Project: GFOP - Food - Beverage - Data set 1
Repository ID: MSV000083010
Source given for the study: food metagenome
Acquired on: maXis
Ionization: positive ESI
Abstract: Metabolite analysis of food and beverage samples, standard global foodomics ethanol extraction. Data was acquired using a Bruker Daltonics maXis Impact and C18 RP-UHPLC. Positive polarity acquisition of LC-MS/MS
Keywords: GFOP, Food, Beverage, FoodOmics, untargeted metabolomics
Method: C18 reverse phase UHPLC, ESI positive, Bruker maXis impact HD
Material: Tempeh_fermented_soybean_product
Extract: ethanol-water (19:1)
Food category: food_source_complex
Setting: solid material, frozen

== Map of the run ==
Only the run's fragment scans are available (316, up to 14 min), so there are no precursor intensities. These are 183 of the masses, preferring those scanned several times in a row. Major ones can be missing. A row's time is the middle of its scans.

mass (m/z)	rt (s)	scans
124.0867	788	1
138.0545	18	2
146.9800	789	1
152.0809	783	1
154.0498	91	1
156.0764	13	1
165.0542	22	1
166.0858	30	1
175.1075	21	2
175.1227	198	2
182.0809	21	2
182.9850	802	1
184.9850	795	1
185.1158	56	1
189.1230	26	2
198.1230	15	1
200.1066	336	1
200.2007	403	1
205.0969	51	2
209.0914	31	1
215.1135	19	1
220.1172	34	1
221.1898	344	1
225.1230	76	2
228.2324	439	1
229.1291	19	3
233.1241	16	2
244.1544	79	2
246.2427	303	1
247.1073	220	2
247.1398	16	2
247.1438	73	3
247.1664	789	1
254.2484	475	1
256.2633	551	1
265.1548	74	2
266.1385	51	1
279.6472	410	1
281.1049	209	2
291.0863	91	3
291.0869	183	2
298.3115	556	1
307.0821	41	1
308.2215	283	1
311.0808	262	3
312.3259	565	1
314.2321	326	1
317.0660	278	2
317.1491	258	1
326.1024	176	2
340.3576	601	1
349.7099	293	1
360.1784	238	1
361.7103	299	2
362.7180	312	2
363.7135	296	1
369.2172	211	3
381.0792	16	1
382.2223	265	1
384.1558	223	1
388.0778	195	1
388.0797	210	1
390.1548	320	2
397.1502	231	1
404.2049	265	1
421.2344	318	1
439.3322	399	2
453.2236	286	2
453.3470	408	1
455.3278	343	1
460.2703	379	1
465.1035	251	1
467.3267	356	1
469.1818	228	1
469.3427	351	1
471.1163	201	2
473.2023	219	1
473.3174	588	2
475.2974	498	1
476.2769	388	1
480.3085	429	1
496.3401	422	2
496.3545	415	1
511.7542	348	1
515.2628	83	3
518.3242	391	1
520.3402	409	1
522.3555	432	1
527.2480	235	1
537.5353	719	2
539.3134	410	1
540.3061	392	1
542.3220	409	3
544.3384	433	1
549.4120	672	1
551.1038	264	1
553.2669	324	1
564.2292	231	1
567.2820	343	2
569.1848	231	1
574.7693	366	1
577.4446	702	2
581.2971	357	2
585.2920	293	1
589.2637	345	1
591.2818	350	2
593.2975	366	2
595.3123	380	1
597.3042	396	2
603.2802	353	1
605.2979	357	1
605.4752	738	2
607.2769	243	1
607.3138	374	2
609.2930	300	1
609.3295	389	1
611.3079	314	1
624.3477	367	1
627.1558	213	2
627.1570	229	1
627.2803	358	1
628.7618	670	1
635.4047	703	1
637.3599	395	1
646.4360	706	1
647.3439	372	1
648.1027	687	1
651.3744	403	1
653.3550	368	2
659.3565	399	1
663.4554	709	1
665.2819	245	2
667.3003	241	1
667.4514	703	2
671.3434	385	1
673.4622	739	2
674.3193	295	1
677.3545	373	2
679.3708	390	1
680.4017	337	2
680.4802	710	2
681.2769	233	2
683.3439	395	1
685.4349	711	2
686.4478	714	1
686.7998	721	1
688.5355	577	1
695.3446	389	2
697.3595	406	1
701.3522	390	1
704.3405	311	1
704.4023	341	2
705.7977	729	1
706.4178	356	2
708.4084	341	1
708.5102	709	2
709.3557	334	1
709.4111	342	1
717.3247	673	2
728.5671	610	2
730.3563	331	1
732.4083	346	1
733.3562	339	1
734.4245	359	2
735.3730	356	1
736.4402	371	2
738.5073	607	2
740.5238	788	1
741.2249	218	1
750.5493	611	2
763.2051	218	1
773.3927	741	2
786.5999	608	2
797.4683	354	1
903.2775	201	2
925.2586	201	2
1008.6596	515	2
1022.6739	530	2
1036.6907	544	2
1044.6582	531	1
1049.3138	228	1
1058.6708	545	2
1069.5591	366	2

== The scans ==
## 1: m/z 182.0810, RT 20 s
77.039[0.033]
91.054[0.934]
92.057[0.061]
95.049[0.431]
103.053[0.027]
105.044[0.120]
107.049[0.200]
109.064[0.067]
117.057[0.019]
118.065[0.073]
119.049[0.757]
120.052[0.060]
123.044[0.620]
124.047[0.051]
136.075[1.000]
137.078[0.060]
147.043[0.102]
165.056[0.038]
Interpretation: [M+H]+, C9H11NO3, c1(O)ccc(CC(N)C(=O)O)cc1, Tyrosine [level 2].
Fragment ions: 147.043 C9H7O2+ (H2O + NH3 lost) | 136.075 C8H10NO+ tyrosine immonium | 123.044 C7H7O2+ (C2H5NO lost) | 119.049 C8H7O+ (CH5NO2 lost) | 118.065 C8H8N+ (CH2O2 + H2O lost) | 109.064 C7H9O+ (C2H3NO2 lost) | 107.049 C7H7O+ hydroxybenzyl | 103.053 C8H7+ (CH5NO3 lost) | 95.049 C6H7O+ (C3H5NO2 lost) | 91.054 C7H7+ benzyl/tropylium | 77.039 C6H5+ phenyl

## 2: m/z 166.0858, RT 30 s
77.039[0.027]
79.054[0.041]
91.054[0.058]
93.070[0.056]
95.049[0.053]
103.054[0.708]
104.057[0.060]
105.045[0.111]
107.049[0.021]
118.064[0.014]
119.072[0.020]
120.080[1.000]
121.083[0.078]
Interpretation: [M+H]+ of Phenylalanine (C9H11NO2); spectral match. c1cccc(CC(N)C(=O)O)c1 Isomers are not excluded.
Fragment ions: 120.080 C8H10N+ phenylalanine immonium | 118.064 C8H8N+ (CH4O2 lost) | 103.054 C8H7+ (CH5NO2 lost) | 95.049 C6H7O+ (C3H5NO lost) | 93.070 C7H9+ (C2H3NO2 lost) | 91.054 C7H7+ benzyl/tropylium | 79.054 C6H7+ (C3H5NO2 lost)

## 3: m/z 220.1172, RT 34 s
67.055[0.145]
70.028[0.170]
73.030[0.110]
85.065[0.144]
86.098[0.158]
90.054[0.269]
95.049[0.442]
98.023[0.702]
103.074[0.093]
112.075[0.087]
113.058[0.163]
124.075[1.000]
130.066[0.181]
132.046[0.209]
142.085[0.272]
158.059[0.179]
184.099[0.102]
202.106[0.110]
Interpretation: Formula C9H17NO5, ion [M+H]+. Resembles pantothenic acid (CC(C)(CO)C(O)C(=O)NCCC(=O)O) but not peak for peak; possibly an isomer.
Fragment ions: 202.106 C9H16NO4+ (H2O lost) | 142.085 C7H12NO2+ (C2H6O3 lost) | 124.075 C7H10NO+ | 113.058 C6H9O2+ (C3H9NO3 lost) | 112.075 C6H10NO+ (C3H8O4 lost) | 103.074 C5H11O2+ (C4H7NO3 lost) | 98.023 C4H4NO2+ | 95.049 C6H7O+ | 90.054 C3H8NO2+ (C6H10O3 lost) | 86.098 C5H12N+ (C4H6O5 lost) | 85.065 C5H9O+ (C4H9NO4 lost) | 73.030 C3H5O2+ (C6H13NO3 lost) | 70.028 C3H4NO+ (C6H14O4 lost) | 67.055 C5H7+ (C4H11NO5 lost)

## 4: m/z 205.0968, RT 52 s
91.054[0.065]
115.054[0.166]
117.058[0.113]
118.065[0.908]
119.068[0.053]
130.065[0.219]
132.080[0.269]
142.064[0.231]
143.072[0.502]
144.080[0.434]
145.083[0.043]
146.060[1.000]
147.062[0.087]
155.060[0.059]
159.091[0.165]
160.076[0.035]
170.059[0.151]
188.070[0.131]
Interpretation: Level 2: Tryptophan | C11H12N2O2 | [M+H]+ | NC(Cc1c[nH]c2ccccc12)C(=O)O.
Fragment ions: 188.070 C11H10NO2+ (NH3 lost) | 170.059 C11H8NO+ (H2O + NH3 lost) | 159.091 C10H11N2+ tryptophan immonium | 146.060 C9H8NO+ (C2H5NO lost) | 144.080 C10H10N+ (CH3NO2 lost) | 142.064 C10H8N+ (CH5NO2 lost) | 132.080 C9H10N+ (C2H3NO2 lost) | 130.065 C9H8N+ indolylmethyl (quinolinium) | 118.065 C8H8N+ (C3H5NO2 lost) | 115.054 C9H7+ (C2H6N2O2 lost) | 91.054 C7H7+ (C4H6N2O2 lost)

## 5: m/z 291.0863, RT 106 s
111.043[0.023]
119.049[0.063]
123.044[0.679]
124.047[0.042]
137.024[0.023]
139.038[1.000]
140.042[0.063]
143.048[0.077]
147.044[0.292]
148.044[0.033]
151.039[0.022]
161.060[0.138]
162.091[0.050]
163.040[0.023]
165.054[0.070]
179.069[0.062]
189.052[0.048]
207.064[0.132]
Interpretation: Putatively epicatechin (C15H14O6, [M+H]+): Oc1cc(O)c2c(c1)OC(c1ccc(O)c(O)c1)C(O)C2 Ambiguous: 3`,4,4`,5,7-Pentahydroxyflavan (Oc1cc(O)c2c(c1)OC(c1ccc(O)c(O)c1)CC2O) fits too.
Fragment ions: 207.064 C11H11O4+ (C4H4O2 lost) | 179.069 C10H11O3+ (C5H4O3 lost) | 165.054 C9H9O3+ (C6H6O3 lost) | 163.040 C9H7O3+ (C6H8O3 lost) | 161.060 C10H9O2+ (C5H6O4 lost) | 151.039 C8H7O3+ (C7H8O3 lost) | 147.044 C9H7O2+ (C6H8O4 lost) | 143.048 C10H7O+ (C5H8O5 lost) | 139.038 C7H7O3+ (C8H8O3 lost) | 123.044 C7H7O2+ (C8H8O4 lost) | 119.049 C8H7O+ (C7H8O5 lost) | 111.043 C6H7O2+ (C9H8O4 lost)

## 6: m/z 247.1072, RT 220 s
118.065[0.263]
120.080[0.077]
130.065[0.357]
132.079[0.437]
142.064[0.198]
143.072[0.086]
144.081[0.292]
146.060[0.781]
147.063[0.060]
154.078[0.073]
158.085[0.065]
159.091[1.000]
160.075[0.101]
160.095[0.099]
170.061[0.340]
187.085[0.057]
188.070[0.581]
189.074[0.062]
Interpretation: Level 2: N-Acetyltryptophan | C13H14N2O3 | [M+H]+ | CC(O)=NC(Cc1c[nH]c2ccccc12)C(=O)O.
Fragment ions: 188.070 C11H10NO2+ (C2H5NO lost) | 187.085 C11H11N2O+ (C2H4O2 lost) | 170.061 C11H8NO+ (C2H7NO2 lost) | 160.075 C10H10NO+ (C3H5NO2 lost) | 159.091 C10H11N2+ tryptophan immonium | 146.060 C9H8NO+ (C4H7NO2 lost) | 144.081 C10H10N+ (C3H5NO3 lost) | 142.064 C10H8N+ (C3H7NO3 lost) | 132.079 C9H10N+ (C4H5NO3 lost) | 130.065 C9H8N+ indolylmethyl (quinolinium) | 118.065 C8H8N+ (C5H7NO3 lost)

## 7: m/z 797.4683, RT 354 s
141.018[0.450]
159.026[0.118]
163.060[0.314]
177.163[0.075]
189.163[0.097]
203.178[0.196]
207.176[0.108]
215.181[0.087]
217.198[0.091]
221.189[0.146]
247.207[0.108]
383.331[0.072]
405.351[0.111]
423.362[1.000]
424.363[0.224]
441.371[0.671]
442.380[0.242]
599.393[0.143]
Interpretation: Tentatively Soyasaponin III, CC1(C)CC(O)C2(C)CCC3(C)C(=CCC4C5(C)CCC(OC6OC(C(=O)O)C(O)C(O)C6OC6OC(CO)C(O)C(O)C6O)C(C)(CO)C5CCC43C)C2C1 or a related isomer (C42H68O14, [M+H]+). This scan alone may not settle the call. Confidence 0.60.
Fragment ions: 599.393 C36H55O7+ (C6H14O7 lost) | 441.371 C30H49O2+ | 423.362 C30H47O+ | 405.351 C30H45+ | 383.331 C27H43O+ | 247.207 C17H27O+ | 221.189 C15H25O+ | 215.181 C16H23+ | 203.178 C15H23+ | 189.163 C14H21+ | 177.163 C13H21+ | 163.060 C6H11O5+ | 141.018 C6H5O4+

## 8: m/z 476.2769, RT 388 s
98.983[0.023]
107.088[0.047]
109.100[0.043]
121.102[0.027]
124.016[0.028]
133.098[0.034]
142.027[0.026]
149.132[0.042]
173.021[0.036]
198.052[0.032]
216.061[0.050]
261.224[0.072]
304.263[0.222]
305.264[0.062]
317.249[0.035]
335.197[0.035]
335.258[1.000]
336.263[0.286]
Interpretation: Fragments are those of a lysophosphatidylethanolamine. Mass fits LPE 18:3, C23H42NO7P, as [M+H]+. The chain is known only by its carbons and double bonds.
Fragment ions: 335.258 C21H35O3+ (C2H8NO4P lost) | 304.263 C20H34NO+ (C3H9O6P lost) | 216.061 C5H15NO6P+ | 149.132 C11H17+ | 109.100 C8H13+

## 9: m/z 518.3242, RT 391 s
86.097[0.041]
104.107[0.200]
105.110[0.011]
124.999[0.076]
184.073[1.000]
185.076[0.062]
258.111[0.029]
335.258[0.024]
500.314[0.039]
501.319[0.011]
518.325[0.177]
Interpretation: [M+H]+ of LPC 18:3, C26H48NO7P (rule-based lipid annotation). Double-bond position and branching are not determined.
Fragment ions: 518.325 C26H49NO7P+ precursor | 184.073 C5H15NO4P+ | 124.999 C2H6O4P+ | 104.107 C5H14NO+ | 86.097 C5H12N+

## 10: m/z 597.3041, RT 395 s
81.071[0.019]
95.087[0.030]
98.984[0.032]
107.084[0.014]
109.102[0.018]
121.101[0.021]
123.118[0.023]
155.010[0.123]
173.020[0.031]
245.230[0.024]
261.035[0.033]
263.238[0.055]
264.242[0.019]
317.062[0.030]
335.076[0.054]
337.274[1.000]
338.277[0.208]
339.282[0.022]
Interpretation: A weak lead: LPI 18:2, C27H49O12P, [M+H]+. Confidence 0.67.
Fragment ions: 337.274 C21H37O3+ | 263.238 C18H31O+ | 155.010 C3H8O5P+

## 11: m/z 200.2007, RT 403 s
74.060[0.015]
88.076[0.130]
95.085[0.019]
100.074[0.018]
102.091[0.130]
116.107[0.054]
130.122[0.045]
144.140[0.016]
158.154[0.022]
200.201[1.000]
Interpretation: Tentatively Dodecanamide, CCCCCCCCCCCC(N)=O or a related isomer (C12H25NO, [M+H]+). Confidence 0.56.
Fragment ions: 200.201 C12H26NO+ precursor | 158.154 C9H20NO+ (C3H6 lost) | 130.122 C7H16NO+ (C5H10 lost) | 116.107 C6H14NO+ (C6H12 lost) | 102.091 C5H12NO+ (C7H14 lost) | 100.074 C5H10NO+ (C7H16 lost) | 95.085 C7H11+ | 88.076 C4H10NO+ (C8H16 lost) | 74.060 C3H8NO+ (C9H18 lost)

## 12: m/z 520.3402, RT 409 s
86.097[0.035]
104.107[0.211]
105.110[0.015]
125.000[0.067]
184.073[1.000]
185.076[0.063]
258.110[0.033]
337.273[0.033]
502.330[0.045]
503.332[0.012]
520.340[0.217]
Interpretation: [M+H]+ of LPC 18:2, C26H50NO7P (rule-based lipid annotation).
Fragment ions: 520.340 C26H51NO7P+ precursor | 502.330 C26H49NO6P+ (H2O lost) | 184.073 C5H15NO4P+ | 125.000 C2H6O4P+ | 104.107 C5H14NO+

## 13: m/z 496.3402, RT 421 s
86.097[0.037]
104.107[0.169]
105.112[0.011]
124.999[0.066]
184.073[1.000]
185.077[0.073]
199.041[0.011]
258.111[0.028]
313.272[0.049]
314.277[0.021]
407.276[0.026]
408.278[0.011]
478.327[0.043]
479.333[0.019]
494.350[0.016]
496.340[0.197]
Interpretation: Lipid: LPC 16:0 (C24H50NO7P, [M+H]+). The spectrum gives chain length, not branching or attachment site.
Fragment ions: 496.340 C24H51NO7P+ precursor | 478.327 C24H49NO6P+ (H2O lost) | 313.272 C19H37O3+ (C5H14NO4P lost) | 184.073 C5H15NO4P+ | 124.999 C2H6O4P+ | 104.107 C5H14NO+

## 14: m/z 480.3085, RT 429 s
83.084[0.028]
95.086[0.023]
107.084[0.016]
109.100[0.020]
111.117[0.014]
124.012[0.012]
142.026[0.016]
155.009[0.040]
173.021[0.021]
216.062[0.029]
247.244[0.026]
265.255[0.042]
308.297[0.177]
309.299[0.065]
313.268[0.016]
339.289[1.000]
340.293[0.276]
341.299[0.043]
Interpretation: Fragments are those of a lysophosphatidylethanolamine. Mass fits LPE 18:1, C23H46NO7P, as [M+H]+.
Fragment ions: 339.289 C21H39O3+ (C2H8NO4P lost) | 155.009 C3H8O5P+

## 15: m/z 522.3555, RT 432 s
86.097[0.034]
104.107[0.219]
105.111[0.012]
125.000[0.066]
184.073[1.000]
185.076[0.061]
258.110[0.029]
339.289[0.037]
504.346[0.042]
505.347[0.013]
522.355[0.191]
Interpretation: [M+H]+ of LPC 18:1, C26H52NO7P (rule-based lipid annotation).
Fragment ions: 522.355 C26H53NO7P+ precursor | 504.346 C26H51NO6P+ (H2O lost) | 184.073 C5H15NO4P+ | 125.000 C2H6O4P+ | 104.107 C5H14NO+

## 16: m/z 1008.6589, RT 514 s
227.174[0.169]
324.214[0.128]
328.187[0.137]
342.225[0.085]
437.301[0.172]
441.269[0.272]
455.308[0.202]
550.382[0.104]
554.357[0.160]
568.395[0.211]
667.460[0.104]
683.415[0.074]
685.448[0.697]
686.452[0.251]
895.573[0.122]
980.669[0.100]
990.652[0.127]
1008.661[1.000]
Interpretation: [M+H]+ of C51H89N7O13; probably Surfactin A, CC(C)CCCCCCCC1CC(=O)NC(CCC(=O)O)C(=O)NC(CC(C)C)C(=O)NC(CC(C)C)C(=O)NC(C(C)C)C(=O)NC(CC(=O)O)C(=O)NC(CC(C)C)C(=O)NC(CC(C)C)C(=O)O1 or a near isomer. Confidence 0.89.
Ranked candidates for C51H89N7O13 [M+H]+: Surfactin A, CC(C)CCCCCCCC1CC(=O)NC(CCC(=O)O)C(=O)NC(CC(C)C)C(=O)NC(CC(C)C)C(=O)NC(C(C)C)C(=O)NC(CC(=O)O)C(=O)NC(CC(C)C)C(=O)NC(CC(C)C)C(=O)O1 (13%) | CCC(C)CCCCCCC1CC(=O)NC(CCC(=O)O)C(=O)NC(CC(C)C)C(=O)NC(CC(C)C)C(=O)NC(C(C)C)C(=O)NC(CC(=O)O)C(=O)NC(CC(C)C)C(=O)NC(CC(C)C)C(=O)O1 (7%) | CCC(C)C1NC(=O)C(CC(C)C)NC(=O)C(CC(=O)O)NC(=O)C(C(C)C)NC(=O)C(CC(C)C)NC(=O)C(CC(C)C)NC(=O)C(CCC(=O)O)NC(=O)CC(CCCCCCCC(C)C)OC1=O (5%) | something else (75%)
Fragment ions: 1008.661 C51H90N7O13+ precursor | 990.652 C51H88N7O12+ (H2O lost) | 980.669 C50H90N7O12+ (CO lost) | 227.174 C12H23N2O2+

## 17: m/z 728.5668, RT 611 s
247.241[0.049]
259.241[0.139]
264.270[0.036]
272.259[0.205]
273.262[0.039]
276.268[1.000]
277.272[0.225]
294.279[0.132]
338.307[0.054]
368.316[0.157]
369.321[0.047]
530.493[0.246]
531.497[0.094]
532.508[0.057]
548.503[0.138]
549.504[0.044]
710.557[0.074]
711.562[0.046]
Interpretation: Lipid HexCer 35:2;O3 (C41H77NO9, [M+H]+); chains and positions are not fixed. Confidence 0.96.
Fragment ions: 710.557 C41H76NO8+ (H2O lost) | 548.503 C35H66NO3+ (C6H12O6 lost) | 532.508 C35H66NO2+ (C6H12O7 lost) | 530.493 C35H64NO2+ (C6H14O7 lost) | 368.316 C22H42NO3+ | 338.307 C21H40NO2+ | 294.279 C19H36NO+ | 276.268 C19H34N+ | 272.259 C16H34NO2+ | 259.241 C19H31+ | 247.241 C18H31+

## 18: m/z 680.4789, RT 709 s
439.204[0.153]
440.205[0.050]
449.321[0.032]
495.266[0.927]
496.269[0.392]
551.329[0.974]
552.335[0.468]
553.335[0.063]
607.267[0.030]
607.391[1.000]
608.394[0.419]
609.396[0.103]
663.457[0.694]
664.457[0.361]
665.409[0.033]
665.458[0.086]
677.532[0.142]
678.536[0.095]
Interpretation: [M+NH4]+ of C42H63O4P, probably Tris(2,4-di-tert-butylphenyl)phosphate, CC(C)(C)c1ccc(OP(=O)(Oc2ccc(C(C)(C)C)cc2C(C)(C)C)Oc2ccc(C(C)(C)C)cc2C(C)(C)C)c(C(C)(C)C)c1. Confidence 0.80.
Ranked candidates for C42H63O4P [M+NH4]+: Tris(2,4-di-tert-butylphenyl)phosphate, CC(C)(C)c1ccc(OP(=O)(Oc2ccc(C(C)(C)C)cc2C(C)(C)C)Oc2ccc(C(C)(C)C)cc2C(C)(C)C)c(C(C)(C)C)c1 (80%) | something else (20%)
Fragment ions: 663.457 C42H64O4P+ (NH3 lost) | 607.391 C38H56O4P+ (C4H11N lost) | 551.329 C34H48O4P+ (C8H19N lost) | 495.266 C30H40O4P+ (C12H27N lost) | 439.204 C26H32O4P+

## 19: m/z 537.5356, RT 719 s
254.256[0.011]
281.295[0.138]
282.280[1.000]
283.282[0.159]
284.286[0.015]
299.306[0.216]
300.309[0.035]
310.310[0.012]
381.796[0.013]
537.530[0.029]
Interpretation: Tentatively N-[2-(hexadecanoylamino)ethyl]hexadecanamide, CCCCCCCCCCCCCCCC(=O)NCCNC(=O)CCCCCCCCCCCCCCC or a related isomer (C34H68N2O2, [M+H]+). Confidence 0.68.
Fragment ions: 537.530 C34H69N2O2+ precursor | 299.306 C18H39N2O+ | 282.280 C18H36NO+ | 281.295 C18H37N2+

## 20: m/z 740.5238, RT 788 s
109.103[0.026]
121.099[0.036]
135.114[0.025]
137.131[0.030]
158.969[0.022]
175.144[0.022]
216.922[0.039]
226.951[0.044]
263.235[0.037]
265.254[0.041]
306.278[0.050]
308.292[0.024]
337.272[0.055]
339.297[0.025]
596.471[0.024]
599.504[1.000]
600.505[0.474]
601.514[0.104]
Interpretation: Level 3: PE 36:4 | C41H74NO8P | [M+H]+. Sum composition; the individual chains are not resolved.
Fragment ions: 599.504 C39H67O4+ (C2H8NO4P lost) | 337.272 C21H37O3+ | 306.278 C20H36NO+ | 265.254 C18H33O+

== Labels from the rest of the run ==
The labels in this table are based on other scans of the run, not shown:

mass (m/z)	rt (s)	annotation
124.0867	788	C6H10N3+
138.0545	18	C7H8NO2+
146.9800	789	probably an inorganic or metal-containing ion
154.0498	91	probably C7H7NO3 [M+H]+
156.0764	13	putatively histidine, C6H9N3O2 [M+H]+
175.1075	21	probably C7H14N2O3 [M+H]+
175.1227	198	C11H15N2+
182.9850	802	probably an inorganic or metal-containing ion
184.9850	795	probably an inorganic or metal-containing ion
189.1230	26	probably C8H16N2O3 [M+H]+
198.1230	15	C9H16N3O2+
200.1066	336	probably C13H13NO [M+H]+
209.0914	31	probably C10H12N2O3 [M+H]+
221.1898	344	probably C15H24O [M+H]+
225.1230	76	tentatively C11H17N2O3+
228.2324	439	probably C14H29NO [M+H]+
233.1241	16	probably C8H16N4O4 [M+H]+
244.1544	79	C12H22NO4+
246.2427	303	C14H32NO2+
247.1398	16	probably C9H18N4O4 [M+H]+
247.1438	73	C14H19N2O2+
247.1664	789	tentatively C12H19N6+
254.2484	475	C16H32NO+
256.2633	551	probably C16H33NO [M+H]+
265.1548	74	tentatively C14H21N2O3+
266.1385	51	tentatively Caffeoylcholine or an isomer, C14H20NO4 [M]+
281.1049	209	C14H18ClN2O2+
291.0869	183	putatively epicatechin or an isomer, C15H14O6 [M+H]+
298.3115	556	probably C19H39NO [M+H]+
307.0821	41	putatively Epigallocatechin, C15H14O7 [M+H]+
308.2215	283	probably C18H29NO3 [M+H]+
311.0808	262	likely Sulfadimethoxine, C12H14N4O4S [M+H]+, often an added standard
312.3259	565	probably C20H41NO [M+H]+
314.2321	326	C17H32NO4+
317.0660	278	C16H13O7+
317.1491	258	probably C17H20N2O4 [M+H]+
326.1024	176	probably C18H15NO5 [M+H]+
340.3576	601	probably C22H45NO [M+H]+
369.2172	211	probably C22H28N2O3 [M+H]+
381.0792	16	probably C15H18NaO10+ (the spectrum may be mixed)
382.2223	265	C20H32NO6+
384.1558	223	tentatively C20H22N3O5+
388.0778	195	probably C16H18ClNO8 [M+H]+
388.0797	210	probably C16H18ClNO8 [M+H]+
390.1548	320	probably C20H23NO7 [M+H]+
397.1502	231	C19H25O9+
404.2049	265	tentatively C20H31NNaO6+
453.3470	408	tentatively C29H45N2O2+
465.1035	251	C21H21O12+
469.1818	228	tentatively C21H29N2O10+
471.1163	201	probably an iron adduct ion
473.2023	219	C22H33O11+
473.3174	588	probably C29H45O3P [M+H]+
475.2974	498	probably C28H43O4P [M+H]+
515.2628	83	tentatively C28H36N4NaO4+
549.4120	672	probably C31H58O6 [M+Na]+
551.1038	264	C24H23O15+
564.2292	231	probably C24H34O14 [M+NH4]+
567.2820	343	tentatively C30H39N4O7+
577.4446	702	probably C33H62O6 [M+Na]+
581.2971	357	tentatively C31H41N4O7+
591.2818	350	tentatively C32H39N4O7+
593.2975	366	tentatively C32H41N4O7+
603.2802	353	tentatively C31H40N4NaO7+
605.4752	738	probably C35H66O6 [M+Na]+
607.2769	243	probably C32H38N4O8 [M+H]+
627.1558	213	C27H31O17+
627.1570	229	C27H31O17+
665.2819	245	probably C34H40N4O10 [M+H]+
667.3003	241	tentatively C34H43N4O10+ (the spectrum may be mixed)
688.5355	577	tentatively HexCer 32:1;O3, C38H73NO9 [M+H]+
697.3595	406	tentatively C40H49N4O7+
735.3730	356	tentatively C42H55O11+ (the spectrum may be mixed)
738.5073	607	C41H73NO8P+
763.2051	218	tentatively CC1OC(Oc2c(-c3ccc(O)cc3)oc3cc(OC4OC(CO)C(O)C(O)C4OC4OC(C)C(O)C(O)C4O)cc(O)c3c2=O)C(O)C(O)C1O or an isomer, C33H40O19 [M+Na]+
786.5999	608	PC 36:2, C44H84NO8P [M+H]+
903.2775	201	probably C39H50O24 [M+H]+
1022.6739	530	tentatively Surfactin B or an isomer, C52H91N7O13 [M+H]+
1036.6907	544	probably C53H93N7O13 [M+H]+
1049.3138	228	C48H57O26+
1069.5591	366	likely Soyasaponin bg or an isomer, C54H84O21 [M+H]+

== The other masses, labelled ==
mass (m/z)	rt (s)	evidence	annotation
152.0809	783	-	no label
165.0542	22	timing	probably [M+H-NH3]+ of the molecule that gives 182.0809 (putatively Tyrosine)
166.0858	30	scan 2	putatively Phenylalanine, C9H11NO2 [M+H]+
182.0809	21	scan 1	putatively Tyrosine, C9H11NO3 [M+H]+
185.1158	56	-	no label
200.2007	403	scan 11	tentatively Dodecanamide or an isomer, C12H25NO [M+H]+, usually a lab contaminant
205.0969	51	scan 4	putatively Tryptophan, C11H12N2O2 [M+H]+
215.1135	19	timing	probably [M+H-H2O]+ of the molecule that gives 233.1241 (C8H16N4O4)
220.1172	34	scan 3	tentatively pantothenic acid or an isomer, C9H17NO5 [M+H]+
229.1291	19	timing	probably [M+H-H2O]+ of the molecule that gives 247.1398 (C9H18N4O4)
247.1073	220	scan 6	putatively N-Acetyltryptophan, C13H14N2O3 [M+H]+
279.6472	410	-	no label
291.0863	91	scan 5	putatively epicatechin or an isomer, C15H14O6 [M+H]+
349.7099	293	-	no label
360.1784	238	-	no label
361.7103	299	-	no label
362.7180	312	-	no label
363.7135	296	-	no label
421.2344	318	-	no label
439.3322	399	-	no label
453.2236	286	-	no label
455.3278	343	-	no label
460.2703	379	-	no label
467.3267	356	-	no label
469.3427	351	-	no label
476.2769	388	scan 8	LPE 18:3, C23H42NO7P [M+H]+
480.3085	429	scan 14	LPE 18:1, C23H46NO7P [M+H]+
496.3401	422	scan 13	LPC 16:0, C24H50NO7P [M+H]+
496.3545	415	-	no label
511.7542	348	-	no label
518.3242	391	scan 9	LPC 18:3, C26H48NO7P [M+H]+
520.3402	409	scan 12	LPC 18:2, C26H50NO7P [M+H]+
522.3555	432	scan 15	LPC 18:1, C26H52NO7P [M+H]+
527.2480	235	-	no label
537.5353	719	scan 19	tentatively N-[2-(hexadecanoylamino)ethyl]hexadecanamide or an isomer, C34H68N2O2 [M+H]+, usually a lab contaminant
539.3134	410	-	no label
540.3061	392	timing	probably [M+Na]+ of the molecule that gives 518.3242 (LPC 18:3)
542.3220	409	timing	probably [M+Na]+ of the molecule that gives 520.3402 (LPC 18:2)
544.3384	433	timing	probably [M+Na]+ of the molecule that gives 522.3555 (LPC 18:1)
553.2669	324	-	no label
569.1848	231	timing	probably [M+Na]+ of the molecule that gives 564.2292 (C24H34O14)
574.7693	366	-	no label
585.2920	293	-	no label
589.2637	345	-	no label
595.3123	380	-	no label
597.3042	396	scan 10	tentatively LPI 18:2, C27H49O12P [M+H]+
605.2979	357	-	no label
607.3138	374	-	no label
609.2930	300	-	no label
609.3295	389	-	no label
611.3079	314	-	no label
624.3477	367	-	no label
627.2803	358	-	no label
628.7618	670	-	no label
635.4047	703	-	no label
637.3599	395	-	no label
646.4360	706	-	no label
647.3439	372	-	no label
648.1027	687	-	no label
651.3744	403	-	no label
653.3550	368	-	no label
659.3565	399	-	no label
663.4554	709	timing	probably [M+H]+ of the molecule that gives 680.4802 (likely Tris(2,4-di-tert-butylphenyl)phosphate), usually a lab contaminant
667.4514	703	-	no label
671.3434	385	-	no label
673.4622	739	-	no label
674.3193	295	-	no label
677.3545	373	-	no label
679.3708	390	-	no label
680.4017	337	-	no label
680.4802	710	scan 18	likely Tris(2,4-di-tert-butylphenyl)phosphate, C42H63O4P [M+NH4]+, usually a lab contaminant
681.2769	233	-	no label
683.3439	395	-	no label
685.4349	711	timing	probably [M+Na]+ of the molecule that gives 680.4802 (likely Tris(2,4-di-tert-butylphenyl)phosphate), usually a lab contaminant
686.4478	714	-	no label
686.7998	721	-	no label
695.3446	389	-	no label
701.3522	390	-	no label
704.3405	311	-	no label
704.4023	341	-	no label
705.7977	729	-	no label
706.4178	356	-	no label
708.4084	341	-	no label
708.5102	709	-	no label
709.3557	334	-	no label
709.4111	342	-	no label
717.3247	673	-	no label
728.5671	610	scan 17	HexCer 35:2;O3, C41H77NO9 [M+H]+
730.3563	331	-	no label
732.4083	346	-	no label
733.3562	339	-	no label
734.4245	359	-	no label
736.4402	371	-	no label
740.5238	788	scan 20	PE 36:4, C41H74NO8P [M+H]+
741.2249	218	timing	probably [M+H]+ of the molecule that gives 763.2051 (C33H40O19)
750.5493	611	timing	probably [M+Na]+ of the molecule that gives 728.5671 (HexCer 35:2;O3)
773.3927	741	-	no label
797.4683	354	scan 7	tentatively Soyasaponin III or an isomer, C42H68O14 [M+H]+
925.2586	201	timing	probably [M+Na]+ of the molecule that gives 903.2775 (C39H50O24)
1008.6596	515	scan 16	likely Surfactin A or an isomer, C51H89N7O13 [M+H]+
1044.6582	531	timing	probably [M+Na]+ of the molecule that gives 1022.6739 (tentatively Surfactin B or an isomer)
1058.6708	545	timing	probably [M+Na]+ of the molecule that gives 1036.6907 (C53H93N7O13)

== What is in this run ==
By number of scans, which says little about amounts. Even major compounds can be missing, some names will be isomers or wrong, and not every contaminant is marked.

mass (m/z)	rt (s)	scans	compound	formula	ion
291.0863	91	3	putatively epicatechin or an isomer	C15H14O6	[M+H]+
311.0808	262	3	likely Sulfadimethoxine, often an added standard	C12H14N4O4S	[M+H]+
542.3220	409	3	LPC 18:2	C26H50NO7P	probably [M+Na]+
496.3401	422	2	LPC 16:0	C24H50NO7P	[M+H]+
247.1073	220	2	putatively N-Acetyltryptophan	C13H14N2O3	[M+H]+
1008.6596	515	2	likely Surfactin A or an isomer	C51H89N7O13	[M+H]+
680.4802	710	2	likely Tris(2,4-di-tert-butylphenyl)phosphate, usually a lab contaminant	C42H63O4P	[M+NH4]+
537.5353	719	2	tentatively N-[2-(hexadecanoylamino)ethyl]hexadecanamide or an isomer, usually a lab contaminant	C34H68N2O2	[M+H]+
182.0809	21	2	putatively Tyrosine	C9H11NO3	[M+H]+
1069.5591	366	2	likely Soyasaponin bg or an isomer	C54H84O21	[M+H]+
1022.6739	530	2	tentatively Surfactin B or an isomer	C52H91N7O13	[M+H]+
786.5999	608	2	PC 36:2	C44H84NO8P	[M+H]+
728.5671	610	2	HexCer 35:2;O3	C41H77NO9	[M+H]+
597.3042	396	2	tentatively LPI 18:2	C27H49O12P	[M+H]+
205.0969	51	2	putatively Tryptophan	C11H12N2O2	[M+H]+
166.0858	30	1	putatively Phenylalanine	C9H11NO2	[M+H]+
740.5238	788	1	PE 36:4	C41H74NO8P	[M+H]+
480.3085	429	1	LPE 18:1	C23H46NO7P	[M+H]+
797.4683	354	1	tentatively Soyasaponin III or an isomer	C42H68O14	[M+H]+
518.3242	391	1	LPC 18:3	C26H48NO7P	[M+H]+
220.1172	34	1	tentatively pantothenic acid or an isomer	C9H17NO5	[M+H]+
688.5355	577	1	tentatively HexCer 32:1;O3	C38H73NO9	[M+H]+
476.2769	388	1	LPE 18:3	C23H42NO7P	[M+H]+
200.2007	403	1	tentatively Dodecanamide or an isomer, usually a lab contaminant	C12H25NO	[M+H]+
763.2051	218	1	tentatively CC1OC(Oc2c(-c3ccc(O)cc3)oc3cc(OC4OC(CO)C(O)C(O)C4OC4OC(C)C(O)C(O)C4O)cc(O)c3c2=O)C(O)C(O)C1O or an isomer	C33H40O19	[M+Na]+
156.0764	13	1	putatively histidine	C6H9N3O2	[M+H]+
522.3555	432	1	LPC 18:1	C26H52NO7P	[M+H]+
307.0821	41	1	putatively Epigallocatechin	C15H14O7	[M+H]+
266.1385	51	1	tentatively Caffeoylcholine or an isomer	C14H20NO4	[M]+